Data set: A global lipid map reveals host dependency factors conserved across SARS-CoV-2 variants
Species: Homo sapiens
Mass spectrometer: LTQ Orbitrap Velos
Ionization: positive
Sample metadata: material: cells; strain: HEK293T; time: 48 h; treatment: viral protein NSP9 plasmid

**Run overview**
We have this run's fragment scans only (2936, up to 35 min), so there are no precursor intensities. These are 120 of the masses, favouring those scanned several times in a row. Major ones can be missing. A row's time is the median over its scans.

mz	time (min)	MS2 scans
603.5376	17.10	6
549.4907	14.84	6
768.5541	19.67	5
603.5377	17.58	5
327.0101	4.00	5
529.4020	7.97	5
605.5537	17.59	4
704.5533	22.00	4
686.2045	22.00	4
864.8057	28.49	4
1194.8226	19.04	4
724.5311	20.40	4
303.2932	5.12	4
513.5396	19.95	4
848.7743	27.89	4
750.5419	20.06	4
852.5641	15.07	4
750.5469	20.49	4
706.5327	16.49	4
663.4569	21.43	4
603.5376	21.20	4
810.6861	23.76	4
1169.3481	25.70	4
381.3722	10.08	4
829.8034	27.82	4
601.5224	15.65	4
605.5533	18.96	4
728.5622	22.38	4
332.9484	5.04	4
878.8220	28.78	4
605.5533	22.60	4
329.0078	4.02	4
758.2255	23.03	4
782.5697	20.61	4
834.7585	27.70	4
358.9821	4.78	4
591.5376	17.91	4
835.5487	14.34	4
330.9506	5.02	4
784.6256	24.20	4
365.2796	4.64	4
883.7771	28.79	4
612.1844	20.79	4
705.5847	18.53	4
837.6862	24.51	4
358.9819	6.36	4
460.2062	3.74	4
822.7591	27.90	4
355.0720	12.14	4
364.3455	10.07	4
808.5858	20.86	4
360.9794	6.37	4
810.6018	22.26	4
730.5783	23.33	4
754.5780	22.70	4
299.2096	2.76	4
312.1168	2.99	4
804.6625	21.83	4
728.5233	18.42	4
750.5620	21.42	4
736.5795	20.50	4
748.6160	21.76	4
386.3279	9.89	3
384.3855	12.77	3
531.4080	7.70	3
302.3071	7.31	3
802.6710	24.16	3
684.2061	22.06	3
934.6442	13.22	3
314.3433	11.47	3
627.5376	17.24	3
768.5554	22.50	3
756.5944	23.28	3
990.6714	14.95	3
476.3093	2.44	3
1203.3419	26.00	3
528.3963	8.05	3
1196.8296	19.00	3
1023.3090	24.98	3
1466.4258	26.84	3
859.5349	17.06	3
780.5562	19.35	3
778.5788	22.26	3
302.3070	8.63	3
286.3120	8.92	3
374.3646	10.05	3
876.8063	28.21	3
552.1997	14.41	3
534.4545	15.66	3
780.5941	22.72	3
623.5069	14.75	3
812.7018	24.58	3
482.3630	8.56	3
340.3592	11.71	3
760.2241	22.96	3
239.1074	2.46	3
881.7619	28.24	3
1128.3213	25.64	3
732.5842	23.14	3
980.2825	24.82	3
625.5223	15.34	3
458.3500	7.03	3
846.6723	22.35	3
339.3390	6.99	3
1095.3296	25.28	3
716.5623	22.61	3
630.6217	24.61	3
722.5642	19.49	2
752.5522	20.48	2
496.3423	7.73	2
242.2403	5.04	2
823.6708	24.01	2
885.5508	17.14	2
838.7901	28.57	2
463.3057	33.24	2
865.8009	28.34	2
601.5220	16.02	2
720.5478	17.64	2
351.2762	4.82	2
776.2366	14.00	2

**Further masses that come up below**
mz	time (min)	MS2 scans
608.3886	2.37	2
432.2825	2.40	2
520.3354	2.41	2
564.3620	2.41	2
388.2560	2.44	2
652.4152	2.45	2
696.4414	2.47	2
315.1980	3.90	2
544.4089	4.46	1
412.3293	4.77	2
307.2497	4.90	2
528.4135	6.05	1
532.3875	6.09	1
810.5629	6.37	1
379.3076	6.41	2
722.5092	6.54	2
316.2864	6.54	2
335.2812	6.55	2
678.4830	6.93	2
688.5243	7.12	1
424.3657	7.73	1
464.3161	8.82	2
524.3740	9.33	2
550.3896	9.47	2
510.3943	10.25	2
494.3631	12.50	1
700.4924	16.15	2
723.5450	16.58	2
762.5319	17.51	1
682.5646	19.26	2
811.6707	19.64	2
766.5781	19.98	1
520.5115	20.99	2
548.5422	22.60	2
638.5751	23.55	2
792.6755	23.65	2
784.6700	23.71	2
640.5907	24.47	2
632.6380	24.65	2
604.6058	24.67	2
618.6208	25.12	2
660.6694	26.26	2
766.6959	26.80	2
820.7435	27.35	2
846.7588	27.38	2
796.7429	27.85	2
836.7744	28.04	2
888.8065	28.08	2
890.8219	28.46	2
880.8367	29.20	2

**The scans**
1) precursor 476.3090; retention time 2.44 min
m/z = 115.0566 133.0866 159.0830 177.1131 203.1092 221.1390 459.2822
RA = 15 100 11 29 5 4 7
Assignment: Best structure, with high confidence: decaethylene glycol, OCCOCCOCCOCCOCCOCCOCCOCCOCCOCCO (C20H42O11, [M+NH4]+). (p = 0.91). Likely class: Organooxygen compounds.
Peaks:
- m/z 459.2822 C20H43O11+ loss of NH3
- m/z 221.1390 C10H21O5+
- m/z 177.1131 C8H17O4+
- m/z 133.0866 C6H13O3+
Structure candidates for C20H42O11 [M+NH4]+, most likely first:
- decaethylene glycol, OCCOCCOCCOCCOCCOCCOCCOCCOCCOCCO, p=91%
- not listed, p=9%

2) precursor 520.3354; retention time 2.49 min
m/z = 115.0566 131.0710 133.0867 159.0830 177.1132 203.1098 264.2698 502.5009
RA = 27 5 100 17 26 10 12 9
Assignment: [M+NH4]+ of C22H46O12, probably undecaethylene glycol, OCCOCCOCCOCCOCCOCCOCCOCCOCCOCCOCCO. (p = 0.80).
Peaks:
- m/z 264.2698 C18H34N+
- m/z 177.1132 C8H17O4+
- m/z 133.0867 C6H13O3+
- m/z 131.0710 C6H11O3+
Structure candidates for C22H46O12 [M+NH4]+, most likely first:
- undecaethylene glycol, OCCOCCOCCOCCOCCOCCOCCOCCOCCOCCOCCO, p=80%
- not listed, p=20%

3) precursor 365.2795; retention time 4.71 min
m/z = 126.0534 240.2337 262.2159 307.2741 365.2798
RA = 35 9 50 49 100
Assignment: [M+Na]+ of C19H38N2O3: Lauramidopropyl betaine, CCCCCCCCCCCC(=O)NCCC[N+](C)(C)CC(=O)[O-], or an isomer much like it. (p = 0.94).
Peaks:
- m/z 365.2798 C19H38N2NaO3+ (precursor)
- m/z 307.2741 C17H36N2NaO+ loss of C2H2O2
- m/z 262.2159 C15H29NNaO+ loss of C4H9NO2
- m/z 240.2337 C15H30NO+ loss of C4H8NNaO2
- m/z 126.0534 C4H9NNaO2+

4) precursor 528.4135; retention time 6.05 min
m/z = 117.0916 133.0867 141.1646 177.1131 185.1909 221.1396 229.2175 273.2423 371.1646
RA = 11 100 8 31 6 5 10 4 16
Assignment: [M+NH4]+ of C26H54O9; a weak lead is CCCCCCCCCCOCCOCCOCCOCCOCCOCCOCCOCCO or something close to it. (p = 0.53). Likely class: Organooxygen compounds.
Peaks:
- m/z 229.2175 C14H29O2+
- m/z 221.1396 C10H21O5+
- m/z 185.1909 C12H25O+
- m/z 177.1131 C8H17O4+
- m/z 141.1646 C10H21+
- m/z 133.0867 C6H13O3+
- m/z 117.0916 C6H13O2+

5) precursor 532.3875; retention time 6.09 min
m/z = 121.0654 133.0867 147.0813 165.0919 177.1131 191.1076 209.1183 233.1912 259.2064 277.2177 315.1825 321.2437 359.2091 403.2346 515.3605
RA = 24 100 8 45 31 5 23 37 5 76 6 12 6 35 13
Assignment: [M+NH4]+ of C28H50O8, probably CC(C)(C)CC(C)(C)c1ccc(OCCOCCOCCOCCOCCOCCOCCO)cc1. (p = 0.72). Likely class: Benzene and substituted derivatives.
Peaks:
- m/z 515.3605 C28H51O8+ loss of NH3
- m/z 403.2346 C20H35O8+ loss of C8H19N
- m/z 359.2091 C18H31O7+ loss of C10H23NO
- m/z 315.1825 C16H27O6+
- m/z 277.2177 C18H29O2+
- m/z 259.2064 C18H27O+
- m/z 233.1912 C16H25O+
- m/z 209.1183 C12H17O3+
- m/z 191.1076 C12H15O2+
- m/z 165.0919 C10H13O2+
- m/z 147.0813 C10H11O+
- m/z 121.0654 C8H9O+
Structure candidates for C28H50O8 [M+NH4]+, most likely first:
- CC(C)(C)CC(C)(C)c1ccc(OCCOCCOCCOCCOCCOCCOCCO)cc1, p=72%
- not listed, p=28%

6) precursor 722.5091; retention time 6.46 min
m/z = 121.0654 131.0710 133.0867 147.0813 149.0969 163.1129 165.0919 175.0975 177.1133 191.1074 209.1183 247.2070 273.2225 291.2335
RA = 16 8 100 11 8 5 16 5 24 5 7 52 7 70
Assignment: [M+NH4]+ of C37H68O12; a weak lead is CCCCCCCCCc1ccc(OCCOCCOCCOCCOCCOCCOCCOCCOCCOCCOCCO)cc1 or something close to it. (p = 0.53).
Peaks:
- m/z 291.2335 C19H31O2+
- m/z 273.2225 C19H29O+
- m/z 247.2070 C17H27O+
- m/z 209.1183 C12H17O3+
- m/z 191.1074 C12H15O2+
- m/z 177.1133 C8H17O4+
- m/z 175.0975 C8H15O4+
- m/z 165.0919 C10H13O2+
- m/z 163.1129 C11H15O+
- m/z 149.0969 C10H13O+
- m/z 147.0813 C10H11O+
- m/z 133.0867 C6H13O3+
- m/z 131.0710 C6H11O3+
- m/z 121.0654 C8H9O+
Structure candidates for C37H68O12 [M+NH4]+, most likely first:
- CCCCCCCCCc1ccc(OCCOCCOCCOCCOCCOCCOCCOCCOCCOCCOCCO)cc1, p=39%
- CCCCCCC(C)(C)c1ccc(OCCOCCOCCOCCOCCOCCOCCOCCOCCOCCOCCO)cc1, p=5%
- CCC(C)CCC(CC)c1ccc(OCCOCCOCCOCCOCCOCCOCCOCCOCCOCCOCCO)cc1, p=5%
- CCCCCC(C)(CC)c1ccc(OCCOCCOCCOCCOCCOCCOCCOCCOCCOCCOCCO)cc1, p=4%
- not listed, p=47%

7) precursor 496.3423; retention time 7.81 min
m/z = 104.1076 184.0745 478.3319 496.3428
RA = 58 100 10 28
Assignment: LPC 16:0, C24H50NO7P, [M+H]+; lysophosphatidylcholine by its class-specific fragments.
Peaks:
- m/z 496.3428 C24H51NO7P+ (precursor)
- m/z 478.3319 C24H49NO6P+ loss of H2O
- m/z 184.0745 C5H15NO4P+
- m/z 104.1076 C5H14NO+

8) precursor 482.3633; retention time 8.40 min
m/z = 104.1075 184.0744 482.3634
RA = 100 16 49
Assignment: Probably LPC O-16:0, C24H52NO6P, as [M+H]+. (p = 0.84).
Peaks:
- m/z 482.3634 C24H53NO6P+ (precursor)
- m/z 184.0744 C5H15NO4P+
- m/z 104.1075 C5H14NO+

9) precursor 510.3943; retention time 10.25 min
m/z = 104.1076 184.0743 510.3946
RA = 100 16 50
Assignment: Probably LPC O-18:0, C26H56NO6P, as [M+H]+. (p = 0.75).
Peaks:
- m/z 510.3946 C26H57NO6P+ (precursor)
- m/z 184.0743 C5H15NO4P+
- m/z 104.1076 C5H14NO+

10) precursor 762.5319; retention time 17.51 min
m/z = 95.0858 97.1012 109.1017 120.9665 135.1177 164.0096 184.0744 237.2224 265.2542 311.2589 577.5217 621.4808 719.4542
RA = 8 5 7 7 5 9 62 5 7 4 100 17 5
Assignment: Level 3: PS 34:1 | C40H76NO10P | [M+H]+.
Peaks:
- m/z 577.5217 C37H69O4+ loss of C3H8NO6P
- m/z 265.2542 C18H33O+
- m/z 237.2224 C16H29O+
- m/z 135.1177 C10H15+
- m/z 109.1017 C8H13+
- m/z 97.1012 C7H13+
- m/z 95.0858 C7H11+

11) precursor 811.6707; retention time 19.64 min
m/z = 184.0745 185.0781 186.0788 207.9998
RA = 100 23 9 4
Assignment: Fragments are those of a sphingomyelin. Mass fits SM 42:3;O2, C47H91N2O6P, as [M+H]+.
Peaks:
- m/z 184.0745 C5H15NO4P+

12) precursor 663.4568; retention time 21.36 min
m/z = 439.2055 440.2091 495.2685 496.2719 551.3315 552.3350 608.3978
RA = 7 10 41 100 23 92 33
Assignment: [M+H]+ of C42H63O4P, probably Tris(2,4-di-tert-butylphenyl)phosphate, CC(C)(C)c1ccc(OP(=O)(Oc2ccc(C(C)(C)C)cc2C(C)(C)C)Oc2ccc(C(C)(C)C)cc2C(C)(C)C)c(C(C)(C)C)c1.

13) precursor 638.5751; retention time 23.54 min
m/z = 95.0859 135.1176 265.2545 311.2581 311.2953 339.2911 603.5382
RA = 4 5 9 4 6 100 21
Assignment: [M+NH4]+ of DG 18:1_18:1, C39H72O5 (rule-based lipid annotation). Double-bond positions are not determined.
Peaks:
- m/z 603.5382 C39H71O4+ loss of H2O + NH3
- m/z 339.2911 C21H39O3+
- m/z 311.2953 C20H39O2+
- m/z 265.2545 C18H33O+
- m/z 135.1176 C10H15+
- m/z 95.0859 C7H11+

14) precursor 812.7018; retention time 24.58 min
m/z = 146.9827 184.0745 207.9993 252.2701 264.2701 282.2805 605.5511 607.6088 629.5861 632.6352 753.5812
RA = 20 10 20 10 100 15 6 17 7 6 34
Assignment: [M+H]+ of HexCer 18:1;O2/24:0, C48H93NO8 (rule-based lipid annotation). Double-bond positions are not determined.
Peaks:
- m/z 282.2805 C18H36NO+
- m/z 264.2701 C18H34N+
- m/z 252.2701 C17H34N+

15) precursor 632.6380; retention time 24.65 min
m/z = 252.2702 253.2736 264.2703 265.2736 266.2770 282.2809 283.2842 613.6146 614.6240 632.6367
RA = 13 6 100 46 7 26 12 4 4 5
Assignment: Level 3: Cer 18:1;O2/24:0 | C42H83NO3 | [M+H-H2O]+. Double-bond positions are not determined.
Peaks:
- m/z 632.6367 C42H82NO2+ (precursor)
- m/z 282.2809 C18H36NO+
- m/z 264.2703 C18H34N+
- m/z 252.2702 C17H34N+

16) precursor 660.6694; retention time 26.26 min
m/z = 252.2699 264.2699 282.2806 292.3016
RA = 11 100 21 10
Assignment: ceramide; Cer 18:1;O2/26:0; C44H87NO3; [M+H-H2O]+. Double-bond positions are not determined.
Peaks:
- m/z 292.3016 C20H38N+
- m/z 282.2806 C18H36NO+
- m/z 264.2699 C18H34N+
- m/z 252.2699 C17H34N+

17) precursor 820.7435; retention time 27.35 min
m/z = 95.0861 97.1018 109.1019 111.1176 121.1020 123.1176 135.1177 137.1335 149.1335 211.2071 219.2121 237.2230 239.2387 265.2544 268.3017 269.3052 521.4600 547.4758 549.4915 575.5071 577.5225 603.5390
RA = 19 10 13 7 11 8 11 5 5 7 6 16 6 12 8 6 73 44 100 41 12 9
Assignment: [M+NH4]+ of TG 48:2, C51H94O6 (rule-based lipid annotation). Sum composition; the individual chains are not resolved.
Peaks:
- m/z 603.5390 C39H71O4+
- m/z 577.5225 C37H69O4+
- m/z 575.5071 C37H67O4+
- m/z 549.4915 C35H65O4+
- m/z 547.4758 C35H63O4+
- m/z 521.4600 C33H61O4+
- m/z 268.3017 C18H38N+
- m/z 265.2544 C18H33O+
- m/z 239.2387 C16H31O+
- m/z 237.2230 C16H29O+
- m/z 219.2121 C16H27+
- m/z 211.2071 C14H27O+
- m/z 149.1335 C11H17+
- m/z 137.1335 C10H17+
- m/z 135.1177 C10H15+
- m/z 123.1176 C9H15+
- m/z 121.1020 C9H13+
- m/z 111.1176 C8H15+
- m/z 109.1019 C8H13+
- m/z 97.1018 C7H13+
- m/z 95.0861 C7H11+

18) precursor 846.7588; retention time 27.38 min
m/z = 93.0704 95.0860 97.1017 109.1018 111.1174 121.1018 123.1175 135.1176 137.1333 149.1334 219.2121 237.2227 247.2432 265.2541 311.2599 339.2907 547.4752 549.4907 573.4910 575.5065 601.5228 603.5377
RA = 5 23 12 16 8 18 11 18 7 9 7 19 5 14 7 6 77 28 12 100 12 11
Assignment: [M+NH4]+ of TG 50:3, C53H96O6 (rule-based lipid annotation). Sum composition; the individual chains are not resolved.
Peaks:
- m/z 603.5377 C39H71O4+
- m/z 601.5228 C39H69O4+
- m/z 575.5065 C37H67O4+
- m/z 573.4910 C37H65O4+
- m/z 549.4907 C35H65O4+
- m/z 547.4752 C35H63O4+
- m/z 339.2907 C21H39O3+
- m/z 311.2599 C19H35O3+
- m/z 265.2541 C18H33O+
- m/z 247.2432 C18H31+
- m/z 237.2227 C16H29O+
- m/z 219.2121 C16H27+
- m/z 149.1334 C11H17+
- m/z 137.1333 C10H17+
- m/z 135.1176 C10H15+
- m/z 123.1175 C9H15+
- m/z 121.1018 C9H13+
- m/z 111.1174 C8H15+
- m/z 109.1018 C8H13+
- m/z 97.1017 C7H13+
- m/z 95.0860 C7H11+
- m/z 93.0704 C7H9+

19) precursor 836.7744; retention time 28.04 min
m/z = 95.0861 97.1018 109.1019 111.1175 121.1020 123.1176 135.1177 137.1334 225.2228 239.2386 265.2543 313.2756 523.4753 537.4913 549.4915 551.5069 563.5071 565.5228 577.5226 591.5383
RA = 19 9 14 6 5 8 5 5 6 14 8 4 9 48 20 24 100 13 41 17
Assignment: Level 3: TG 49:1 | C52H98O6 | [M+NH4]+.
Peaks:
- m/z 591.5383 C38H71O4+
- m/z 577.5226 C37H69O4+
- m/z 565.5228 C36H69O4+
- m/z 563.5071 C36H67O4+
- m/z 551.5069 C35H67O4+
- m/z 549.4915 C35H65O4+
- m/z 537.4913 C34H65O4+
- m/z 523.4753 C33H63O4+
- m/z 313.2756 C19H37O3+
- m/z 265.2543 C18H33O+
- m/z 239.2386 C16H31O+
- m/z 225.2228 C15H29O+
- m/z 137.1334 C10H17+
- m/z 135.1177 C10H15+
- m/z 123.1176 C9H15+
- m/z 121.1020 C9H13+
- m/z 111.1175 C8H15+
- m/z 109.1019 C8H13+
- m/z 97.1018 C7H13+
- m/z 95.0861 C7H11+

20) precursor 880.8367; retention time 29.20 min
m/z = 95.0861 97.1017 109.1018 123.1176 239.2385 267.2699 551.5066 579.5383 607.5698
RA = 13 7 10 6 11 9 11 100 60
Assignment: [M+NH4]+ of TG 52:0, C55H106O6 (rule-based lipid annotation). Only the total of carbons and double bonds is known.
Peaks:
- m/z 607.5698 C39H75O4+
- m/z 579.5383 C37H71O4+
- m/z 551.5066 C35H67O4+
- m/z 267.2699 C18H35O+
- m/z 239.2385 C16H31O+
- m/z 123.1176 C9H15+
- m/z 109.1018 C8H13+
- m/z 97.1017 C7H13+
- m/z 95.0861 C7H11+

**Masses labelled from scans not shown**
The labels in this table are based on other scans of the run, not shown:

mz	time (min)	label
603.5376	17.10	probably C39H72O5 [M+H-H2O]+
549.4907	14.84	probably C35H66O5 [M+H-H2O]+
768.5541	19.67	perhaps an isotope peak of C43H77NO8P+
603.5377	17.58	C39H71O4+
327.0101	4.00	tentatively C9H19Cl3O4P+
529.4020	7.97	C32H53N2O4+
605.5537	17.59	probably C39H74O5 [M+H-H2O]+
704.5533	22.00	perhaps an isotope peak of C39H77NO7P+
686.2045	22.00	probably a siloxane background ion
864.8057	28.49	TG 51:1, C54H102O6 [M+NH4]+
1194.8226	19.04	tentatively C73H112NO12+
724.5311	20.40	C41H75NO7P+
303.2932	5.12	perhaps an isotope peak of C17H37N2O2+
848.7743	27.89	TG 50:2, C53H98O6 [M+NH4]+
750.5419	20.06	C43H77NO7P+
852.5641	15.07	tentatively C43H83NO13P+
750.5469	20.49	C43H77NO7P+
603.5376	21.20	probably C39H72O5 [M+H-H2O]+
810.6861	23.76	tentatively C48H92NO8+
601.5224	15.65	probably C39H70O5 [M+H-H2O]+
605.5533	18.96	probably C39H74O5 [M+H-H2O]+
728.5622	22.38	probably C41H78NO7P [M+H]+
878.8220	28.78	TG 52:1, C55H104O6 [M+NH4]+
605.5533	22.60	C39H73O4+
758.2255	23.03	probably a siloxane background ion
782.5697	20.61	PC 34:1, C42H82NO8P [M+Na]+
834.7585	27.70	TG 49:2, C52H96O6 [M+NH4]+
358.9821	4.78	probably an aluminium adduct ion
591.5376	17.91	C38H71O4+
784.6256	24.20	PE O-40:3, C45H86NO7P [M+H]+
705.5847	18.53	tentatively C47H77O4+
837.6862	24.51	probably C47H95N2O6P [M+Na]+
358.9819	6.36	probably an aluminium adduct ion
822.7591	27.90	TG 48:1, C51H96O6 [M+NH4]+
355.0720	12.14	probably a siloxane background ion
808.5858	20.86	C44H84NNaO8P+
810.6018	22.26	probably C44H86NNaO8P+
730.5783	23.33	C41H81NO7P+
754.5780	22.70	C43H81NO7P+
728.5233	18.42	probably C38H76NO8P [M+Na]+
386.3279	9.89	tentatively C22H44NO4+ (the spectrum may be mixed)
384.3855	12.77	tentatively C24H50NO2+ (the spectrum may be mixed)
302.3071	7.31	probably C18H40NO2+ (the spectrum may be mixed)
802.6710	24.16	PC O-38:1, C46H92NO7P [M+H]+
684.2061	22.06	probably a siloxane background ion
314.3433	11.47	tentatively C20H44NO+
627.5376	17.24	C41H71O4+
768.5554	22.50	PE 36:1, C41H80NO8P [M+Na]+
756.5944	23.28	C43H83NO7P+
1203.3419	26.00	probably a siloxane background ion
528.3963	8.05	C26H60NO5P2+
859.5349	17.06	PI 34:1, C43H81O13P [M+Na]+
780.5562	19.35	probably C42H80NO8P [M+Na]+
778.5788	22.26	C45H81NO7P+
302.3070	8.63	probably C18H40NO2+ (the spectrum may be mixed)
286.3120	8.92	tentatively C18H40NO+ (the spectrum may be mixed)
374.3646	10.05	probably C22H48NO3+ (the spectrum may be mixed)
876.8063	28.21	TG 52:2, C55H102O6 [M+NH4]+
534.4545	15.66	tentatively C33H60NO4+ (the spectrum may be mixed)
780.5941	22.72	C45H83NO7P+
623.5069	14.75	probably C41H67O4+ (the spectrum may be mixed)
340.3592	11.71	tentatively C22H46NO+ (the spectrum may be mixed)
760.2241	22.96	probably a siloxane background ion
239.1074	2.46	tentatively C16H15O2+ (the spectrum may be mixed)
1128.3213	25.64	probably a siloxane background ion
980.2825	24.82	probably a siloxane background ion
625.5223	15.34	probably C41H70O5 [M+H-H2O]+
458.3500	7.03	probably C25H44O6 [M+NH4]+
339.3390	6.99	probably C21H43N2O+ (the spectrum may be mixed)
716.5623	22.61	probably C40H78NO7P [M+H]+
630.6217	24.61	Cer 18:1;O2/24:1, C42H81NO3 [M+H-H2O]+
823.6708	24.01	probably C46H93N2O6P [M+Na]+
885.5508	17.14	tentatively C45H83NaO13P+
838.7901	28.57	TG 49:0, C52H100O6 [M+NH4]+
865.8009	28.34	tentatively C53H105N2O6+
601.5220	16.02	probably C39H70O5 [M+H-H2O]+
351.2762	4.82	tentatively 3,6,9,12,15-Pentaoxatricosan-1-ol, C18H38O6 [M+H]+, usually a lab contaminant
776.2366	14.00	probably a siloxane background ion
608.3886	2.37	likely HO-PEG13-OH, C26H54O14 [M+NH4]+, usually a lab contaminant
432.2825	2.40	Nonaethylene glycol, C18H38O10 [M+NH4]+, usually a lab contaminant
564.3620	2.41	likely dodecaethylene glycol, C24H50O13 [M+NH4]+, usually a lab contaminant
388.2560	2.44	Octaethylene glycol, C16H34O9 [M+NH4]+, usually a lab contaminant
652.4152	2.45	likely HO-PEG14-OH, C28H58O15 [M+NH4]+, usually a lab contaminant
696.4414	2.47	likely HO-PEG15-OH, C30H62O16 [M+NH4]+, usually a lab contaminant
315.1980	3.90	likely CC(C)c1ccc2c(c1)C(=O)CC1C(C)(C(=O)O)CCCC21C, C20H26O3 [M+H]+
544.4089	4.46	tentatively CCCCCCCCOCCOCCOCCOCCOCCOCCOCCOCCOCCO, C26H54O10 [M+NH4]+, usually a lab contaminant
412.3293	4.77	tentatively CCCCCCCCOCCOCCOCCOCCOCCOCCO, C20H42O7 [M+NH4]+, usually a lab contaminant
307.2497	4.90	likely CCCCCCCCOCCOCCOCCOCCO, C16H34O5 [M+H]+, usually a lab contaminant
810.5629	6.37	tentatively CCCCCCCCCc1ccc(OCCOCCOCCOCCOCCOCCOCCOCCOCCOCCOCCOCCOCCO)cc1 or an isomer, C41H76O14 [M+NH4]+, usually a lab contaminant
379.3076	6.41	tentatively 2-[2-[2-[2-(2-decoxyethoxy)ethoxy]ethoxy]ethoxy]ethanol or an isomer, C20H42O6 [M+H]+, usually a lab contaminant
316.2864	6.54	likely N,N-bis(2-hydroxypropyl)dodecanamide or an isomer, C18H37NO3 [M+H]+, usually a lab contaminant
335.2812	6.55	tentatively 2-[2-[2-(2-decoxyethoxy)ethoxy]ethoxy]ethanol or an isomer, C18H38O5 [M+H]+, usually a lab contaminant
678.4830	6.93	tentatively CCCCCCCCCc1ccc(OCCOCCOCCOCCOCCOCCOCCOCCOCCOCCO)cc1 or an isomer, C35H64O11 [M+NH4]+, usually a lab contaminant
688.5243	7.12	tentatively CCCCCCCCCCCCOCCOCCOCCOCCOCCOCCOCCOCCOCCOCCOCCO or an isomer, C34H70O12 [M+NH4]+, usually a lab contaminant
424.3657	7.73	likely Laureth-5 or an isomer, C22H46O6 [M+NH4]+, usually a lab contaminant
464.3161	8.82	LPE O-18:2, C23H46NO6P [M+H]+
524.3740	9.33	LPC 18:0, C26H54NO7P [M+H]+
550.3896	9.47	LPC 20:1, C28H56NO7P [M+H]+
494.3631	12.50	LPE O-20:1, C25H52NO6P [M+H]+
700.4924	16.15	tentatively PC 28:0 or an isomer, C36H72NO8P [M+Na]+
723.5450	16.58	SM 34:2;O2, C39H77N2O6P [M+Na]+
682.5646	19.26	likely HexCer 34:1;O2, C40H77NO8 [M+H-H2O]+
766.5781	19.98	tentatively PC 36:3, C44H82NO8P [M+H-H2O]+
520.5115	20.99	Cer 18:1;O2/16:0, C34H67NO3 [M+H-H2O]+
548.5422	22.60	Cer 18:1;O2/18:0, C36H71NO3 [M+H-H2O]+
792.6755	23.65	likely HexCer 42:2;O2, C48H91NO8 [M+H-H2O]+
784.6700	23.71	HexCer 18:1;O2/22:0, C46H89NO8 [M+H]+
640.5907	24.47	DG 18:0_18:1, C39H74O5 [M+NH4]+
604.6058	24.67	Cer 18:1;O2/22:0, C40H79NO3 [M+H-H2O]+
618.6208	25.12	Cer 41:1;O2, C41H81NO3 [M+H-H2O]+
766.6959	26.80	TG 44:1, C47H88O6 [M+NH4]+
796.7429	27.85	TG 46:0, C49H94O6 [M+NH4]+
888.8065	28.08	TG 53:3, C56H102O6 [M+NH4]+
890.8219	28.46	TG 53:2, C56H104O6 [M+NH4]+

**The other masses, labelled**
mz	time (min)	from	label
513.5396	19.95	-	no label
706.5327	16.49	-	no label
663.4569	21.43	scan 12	likely Tris(2,4-di-tert-butylphenyl)phosphate, C42H63O4P [M+H]+, usually a lab contaminant
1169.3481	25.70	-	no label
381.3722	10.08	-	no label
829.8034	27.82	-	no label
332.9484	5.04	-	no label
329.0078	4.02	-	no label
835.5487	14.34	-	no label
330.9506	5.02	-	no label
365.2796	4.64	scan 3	Lauramidopropyl betaine or an isomer, C19H38N2O3 [M+Na]+, usually a lab contaminant
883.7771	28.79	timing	probably [M+Na]+ of the molecule that gives 878.8220 (TG 52:1)
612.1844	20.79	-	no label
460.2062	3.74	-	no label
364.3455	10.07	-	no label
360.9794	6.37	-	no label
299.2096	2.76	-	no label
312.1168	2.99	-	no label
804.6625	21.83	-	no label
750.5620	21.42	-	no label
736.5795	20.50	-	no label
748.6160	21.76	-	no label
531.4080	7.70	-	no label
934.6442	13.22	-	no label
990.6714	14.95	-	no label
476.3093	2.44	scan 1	decaethylene glycol, C20H42O11 [M+NH4]+, usually a lab contaminant
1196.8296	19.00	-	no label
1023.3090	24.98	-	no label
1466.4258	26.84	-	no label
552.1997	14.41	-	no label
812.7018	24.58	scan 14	HexCer 18:1;O2/24:0, C48H93NO8 [M+H]+
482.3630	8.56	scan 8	likely LPC O-16:0, C24H52NO6P [M+H]+
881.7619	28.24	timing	probably [M+Na]+ of the molecule that gives 876.8063 (TG 52:2)
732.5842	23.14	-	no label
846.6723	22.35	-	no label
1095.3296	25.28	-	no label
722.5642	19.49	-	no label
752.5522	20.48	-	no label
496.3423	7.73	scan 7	LPC 16:0, C24H50NO7P [M+H]+
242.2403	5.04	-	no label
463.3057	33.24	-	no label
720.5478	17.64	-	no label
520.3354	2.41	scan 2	likely undecaethylene glycol, C22H46O12 [M+NH4]+, usually a lab contaminant
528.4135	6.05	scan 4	tentatively CCCCCCCCCCOCCOCCOCCOCCOCCOCCOCCOCCO or an isomer, C26H54O9 [M+NH4]+, usually a lab contaminant
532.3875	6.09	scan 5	likely CC(C)(C)CC(C)(C)c1ccc(OCCOCCOCCOCCOCCOCCOCCO)cc1, C28H50O8 [M+NH4]+, usually a lab contaminant
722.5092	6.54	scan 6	tentatively CCCCCCCCCc1ccc(OCCOCCOCCOCCOCCOCCOCCOCCOCCOCCOCCO)cc1 or an isomer, C37H68O12 [M+NH4]+, usually a lab contaminant
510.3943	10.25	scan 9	likely LPC O-18:0, C26H56NO6P [M+H]+
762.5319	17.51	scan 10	PS 34:1, C40H76NO10P [M+H]+
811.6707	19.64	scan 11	SM 42:3;O2, C47H91N2O6P [M+H]+
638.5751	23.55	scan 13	DG 18:1_18:1, C39H72O5 [M+NH4]+
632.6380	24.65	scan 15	Cer 18:1;O2/24:0, C42H83NO3 [M+H-H2O]+
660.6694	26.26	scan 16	Cer 18:1;O2/26:0, C44H87NO3 [M+H-H2O]+
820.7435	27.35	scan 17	TG 48:2, C51H94O6 [M+NH4]+
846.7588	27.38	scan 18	TG 50:3, C53H96O6 [M+NH4]+
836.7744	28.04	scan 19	TG 49:1, C52H98O6 [M+NH4]+
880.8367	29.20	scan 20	TG 52:0, C55H106O6 [M+NH4]+

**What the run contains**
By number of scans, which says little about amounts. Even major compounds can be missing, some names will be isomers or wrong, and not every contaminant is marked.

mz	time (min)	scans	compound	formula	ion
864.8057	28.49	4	TG 51:1	C54H102O6	[M+NH4]+
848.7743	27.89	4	TG 50:2	C53H98O6	[M+NH4]+
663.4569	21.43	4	likely Tris(2,4-di-tert-butylphenyl)phosphate, usually a lab contaminant	C42H63O4P	[M+H]+
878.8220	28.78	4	TG 52:1	C55H104O6	[M+NH4]+
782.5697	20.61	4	PC 34:1	C42H82NO8P	[M+Na]+
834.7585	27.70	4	TG 49:2	C52H96O6	[M+NH4]+
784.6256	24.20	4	PE O-40:3	C45H86NO7P	[M+H]+
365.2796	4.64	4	Lauramidopropyl betaine or an isomer, usually a lab contaminant	C19H38N2O3	[M+Na]+
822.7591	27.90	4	TG 48:1	C51H96O6	[M+NH4]+
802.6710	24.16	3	PC O-38:1	C46H92NO7P	[M+H]+
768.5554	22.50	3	PE 36:1	C41H80NO8P	[M+Na]+
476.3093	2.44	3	decaethylene glycol, usually a lab contaminant	C20H42O11	[M+NH4]+
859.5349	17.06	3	PI 34:1	C43H81O13P	[M+Na]+
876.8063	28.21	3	TG 52:2	C55H102O6	[M+NH4]+
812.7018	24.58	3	HexCer 18:1;O2/24:0	C48H93NO8	[M+H]+
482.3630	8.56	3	likely LPC O-16:0	C24H52NO6P	[M+H]+
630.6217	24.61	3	Cer 18:1;O2/24:1	C42H81NO3	[M+H-H2O]+
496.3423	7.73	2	LPC 16:0	C24H50NO7P	[M+H]+
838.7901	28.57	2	TG 49:0	C52H100O6	[M+NH4]+
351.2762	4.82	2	tentatively 3,6,9,12,15-Pentaoxatricosan-1-ol, usually a lab contaminant	C18H38O6	[M+H]+
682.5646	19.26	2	likely HexCer 34:1;O2	C40H77NO8	[M+H-H2O]+
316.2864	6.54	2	likely N,N-bis(2-hydroxypropyl)dodecanamide or an isomer, usually a lab contaminant	C18H37NO3	[M+H]+
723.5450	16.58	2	SM 34:2;O2	C39H77N2O6P	[M+Na]+
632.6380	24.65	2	Cer 18:1;O2/24:0	C42H83NO3	[M+H-H2O]+
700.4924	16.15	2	tentatively PC 28:0 or an isomer	C36H72NO8P	[M+Na]+
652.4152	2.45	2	likely HO-PEG14-OH, usually a lab contaminant	C28H58O15	[M+NH4]+
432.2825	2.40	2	Nonaethylene glycol, usually a lab contaminant	C18H38O10	[M+NH4]+
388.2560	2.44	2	Octaethylene glycol, usually a lab contaminant	C16H34O9	[M+NH4]+
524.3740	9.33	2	LPC 18:0	C26H54NO7P	[M+H]+
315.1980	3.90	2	likely CC(C)c1ccc2c(c1)C(=O)CC1C(C)(C(=O)O)CCCC21C	C20H26O3	[M+H]+
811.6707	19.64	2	SM 42:3;O2	C47H91N2O6P	[M+H]+
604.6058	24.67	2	Cer 18:1;O2/22:0	C40H79NO3	[M+H-H2O]+
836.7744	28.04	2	TG 49:1	C52H98O6	[M+NH4]+
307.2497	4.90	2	likely CCCCCCCCOCCOCCOCCOCCO, usually a lab contaminant	C16H34O5	[M+H]+
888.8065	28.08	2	TG 53:3	C56H102O6	[M+NH4]+
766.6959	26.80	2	TG 44:1	C47H88O6	[M+NH4]+
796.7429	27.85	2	TG 46:0	C49H94O6	[M+NH4]+
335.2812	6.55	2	tentatively 2-[2-[2-(2-decoxyethoxy)ethoxy]ethoxy]ethanol or an isomer, usually a lab contaminant	C18H38O5	[M+H]+
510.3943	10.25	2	likely LPC O-18:0	C26H56NO6P	[M+H]+
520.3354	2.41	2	likely undecaethylene glycol, usually a lab contaminant	C22H46O12	[M+NH4]+
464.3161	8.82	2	LPE O-18:2	C23H46NO6P	[M+H]+
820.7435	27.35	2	TG 48:2	C51H94O6	[M+NH4]+
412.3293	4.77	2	tentatively CCCCCCCCOCCOCCOCCOCCOCCOCCO, usually a lab contaminant	C20H42O7	[M+NH4]+
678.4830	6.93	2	tentatively CCCCCCCCCc1ccc(OCCOCCOCCOCCOCCOCCOCCOCCOCCOCCO)cc1 or an isomer, usually a lab contaminant	C35H64O11	[M+NH4]+
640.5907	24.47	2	DG 18:0_18:1	C39H74O5	[M+NH4]+
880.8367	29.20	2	TG 52:0	C55H106O6	[M+NH4]+
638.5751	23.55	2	DG 18:1_18:1	C39H72O5	[M+NH4]+
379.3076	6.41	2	tentatively 2-[2-[2-[2-(2-decoxyethoxy)ethoxy]ethoxy]ethoxy]ethanol or an isomer, usually a lab contaminant	C20H42O6	[M+H]+
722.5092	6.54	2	tentatively CCCCCCCCCc1ccc(OCCOCCOCCOCCOCCOCCOCCOCCOCCOCCOCCO)cc1 or an isomer, usually a lab contaminant	C37H68O12	[M+NH4]+
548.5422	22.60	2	Cer 18:1;O2/18:0	C36H71NO3	[M+H-H2O]+
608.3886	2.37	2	likely HO-PEG13-OH, usually a lab contaminant	C26H54O14	[M+NH4]+
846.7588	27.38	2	TG 50:3	C53H96O6	[M+NH4]+
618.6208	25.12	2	Cer 41:1;O2	C41H81NO3	[M+H-H2O]+
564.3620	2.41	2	likely dodecaethylene glycol, usually a lab contaminant	C24H50O13	[M+NH4]+
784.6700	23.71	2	HexCer 18:1;O2/22:0	C46H89NO8	[M+H]+
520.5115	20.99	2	Cer 18:1;O2/16:0	C34H67NO3	[M+H-H2O]+
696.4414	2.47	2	likely HO-PEG15-OH, usually a lab contaminant	C30H62O16	[M+NH4]+
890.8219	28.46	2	TG 53:2	C56H104O6	[M+NH4]+
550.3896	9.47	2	LPC 20:1	C28H56NO7P	[M+H]+
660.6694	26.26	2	Cer 18:1;O2/26:0	C44H87NO3	[M+H-H2O]+
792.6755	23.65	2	likely HexCer 42:2;O2	C48H91NO8	[M+H-H2O]+
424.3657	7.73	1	likely Laureth-5 or an isomer, usually a lab contaminant	C22H46O6	[M+NH4]+
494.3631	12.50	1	LPE O-20:1	C25H52NO6P	[M+H]+
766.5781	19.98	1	tentatively PC 36:3	C44H82NO8P	[M+H-H2O]+
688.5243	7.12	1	tentatively CCCCCCCCCCCCOCCOCCOCCOCCOCCOCCOCCOCCOCCOCCOCCO or an isomer, usually a lab contaminant	C34H70O12	[M+NH4]+
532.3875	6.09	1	likely CC(C)(C)CC(C)(C)c1ccc(OCCOCCOCCOCCOCCOCCOCCO)cc1, usually a lab contaminant	C28H50O8	[M+NH4]+
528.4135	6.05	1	tentatively CCCCCCCCCCOCCOCCOCCOCCOCCOCCOCCOCCO or an isomer, usually a lab contaminant	C26H54O9	[M+NH4]+
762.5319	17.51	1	PS 34:1	C40H76NO10P	[M+H]+
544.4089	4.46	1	tentatively CCCCCCCCOCCOCCOCCOCCOCCOCCOCCOCCOCCO, usually a lab contaminant	C26H54O10	[M+NH4]+
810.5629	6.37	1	tentatively CCCCCCCCCc1ccc(OCCOCCOCCOCCOCCOCCOCCOCCOCCOCCOCCOCCOCCO)cc1 or an isomer, usually a lab contaminant	C41H76O14	[M+NH4]+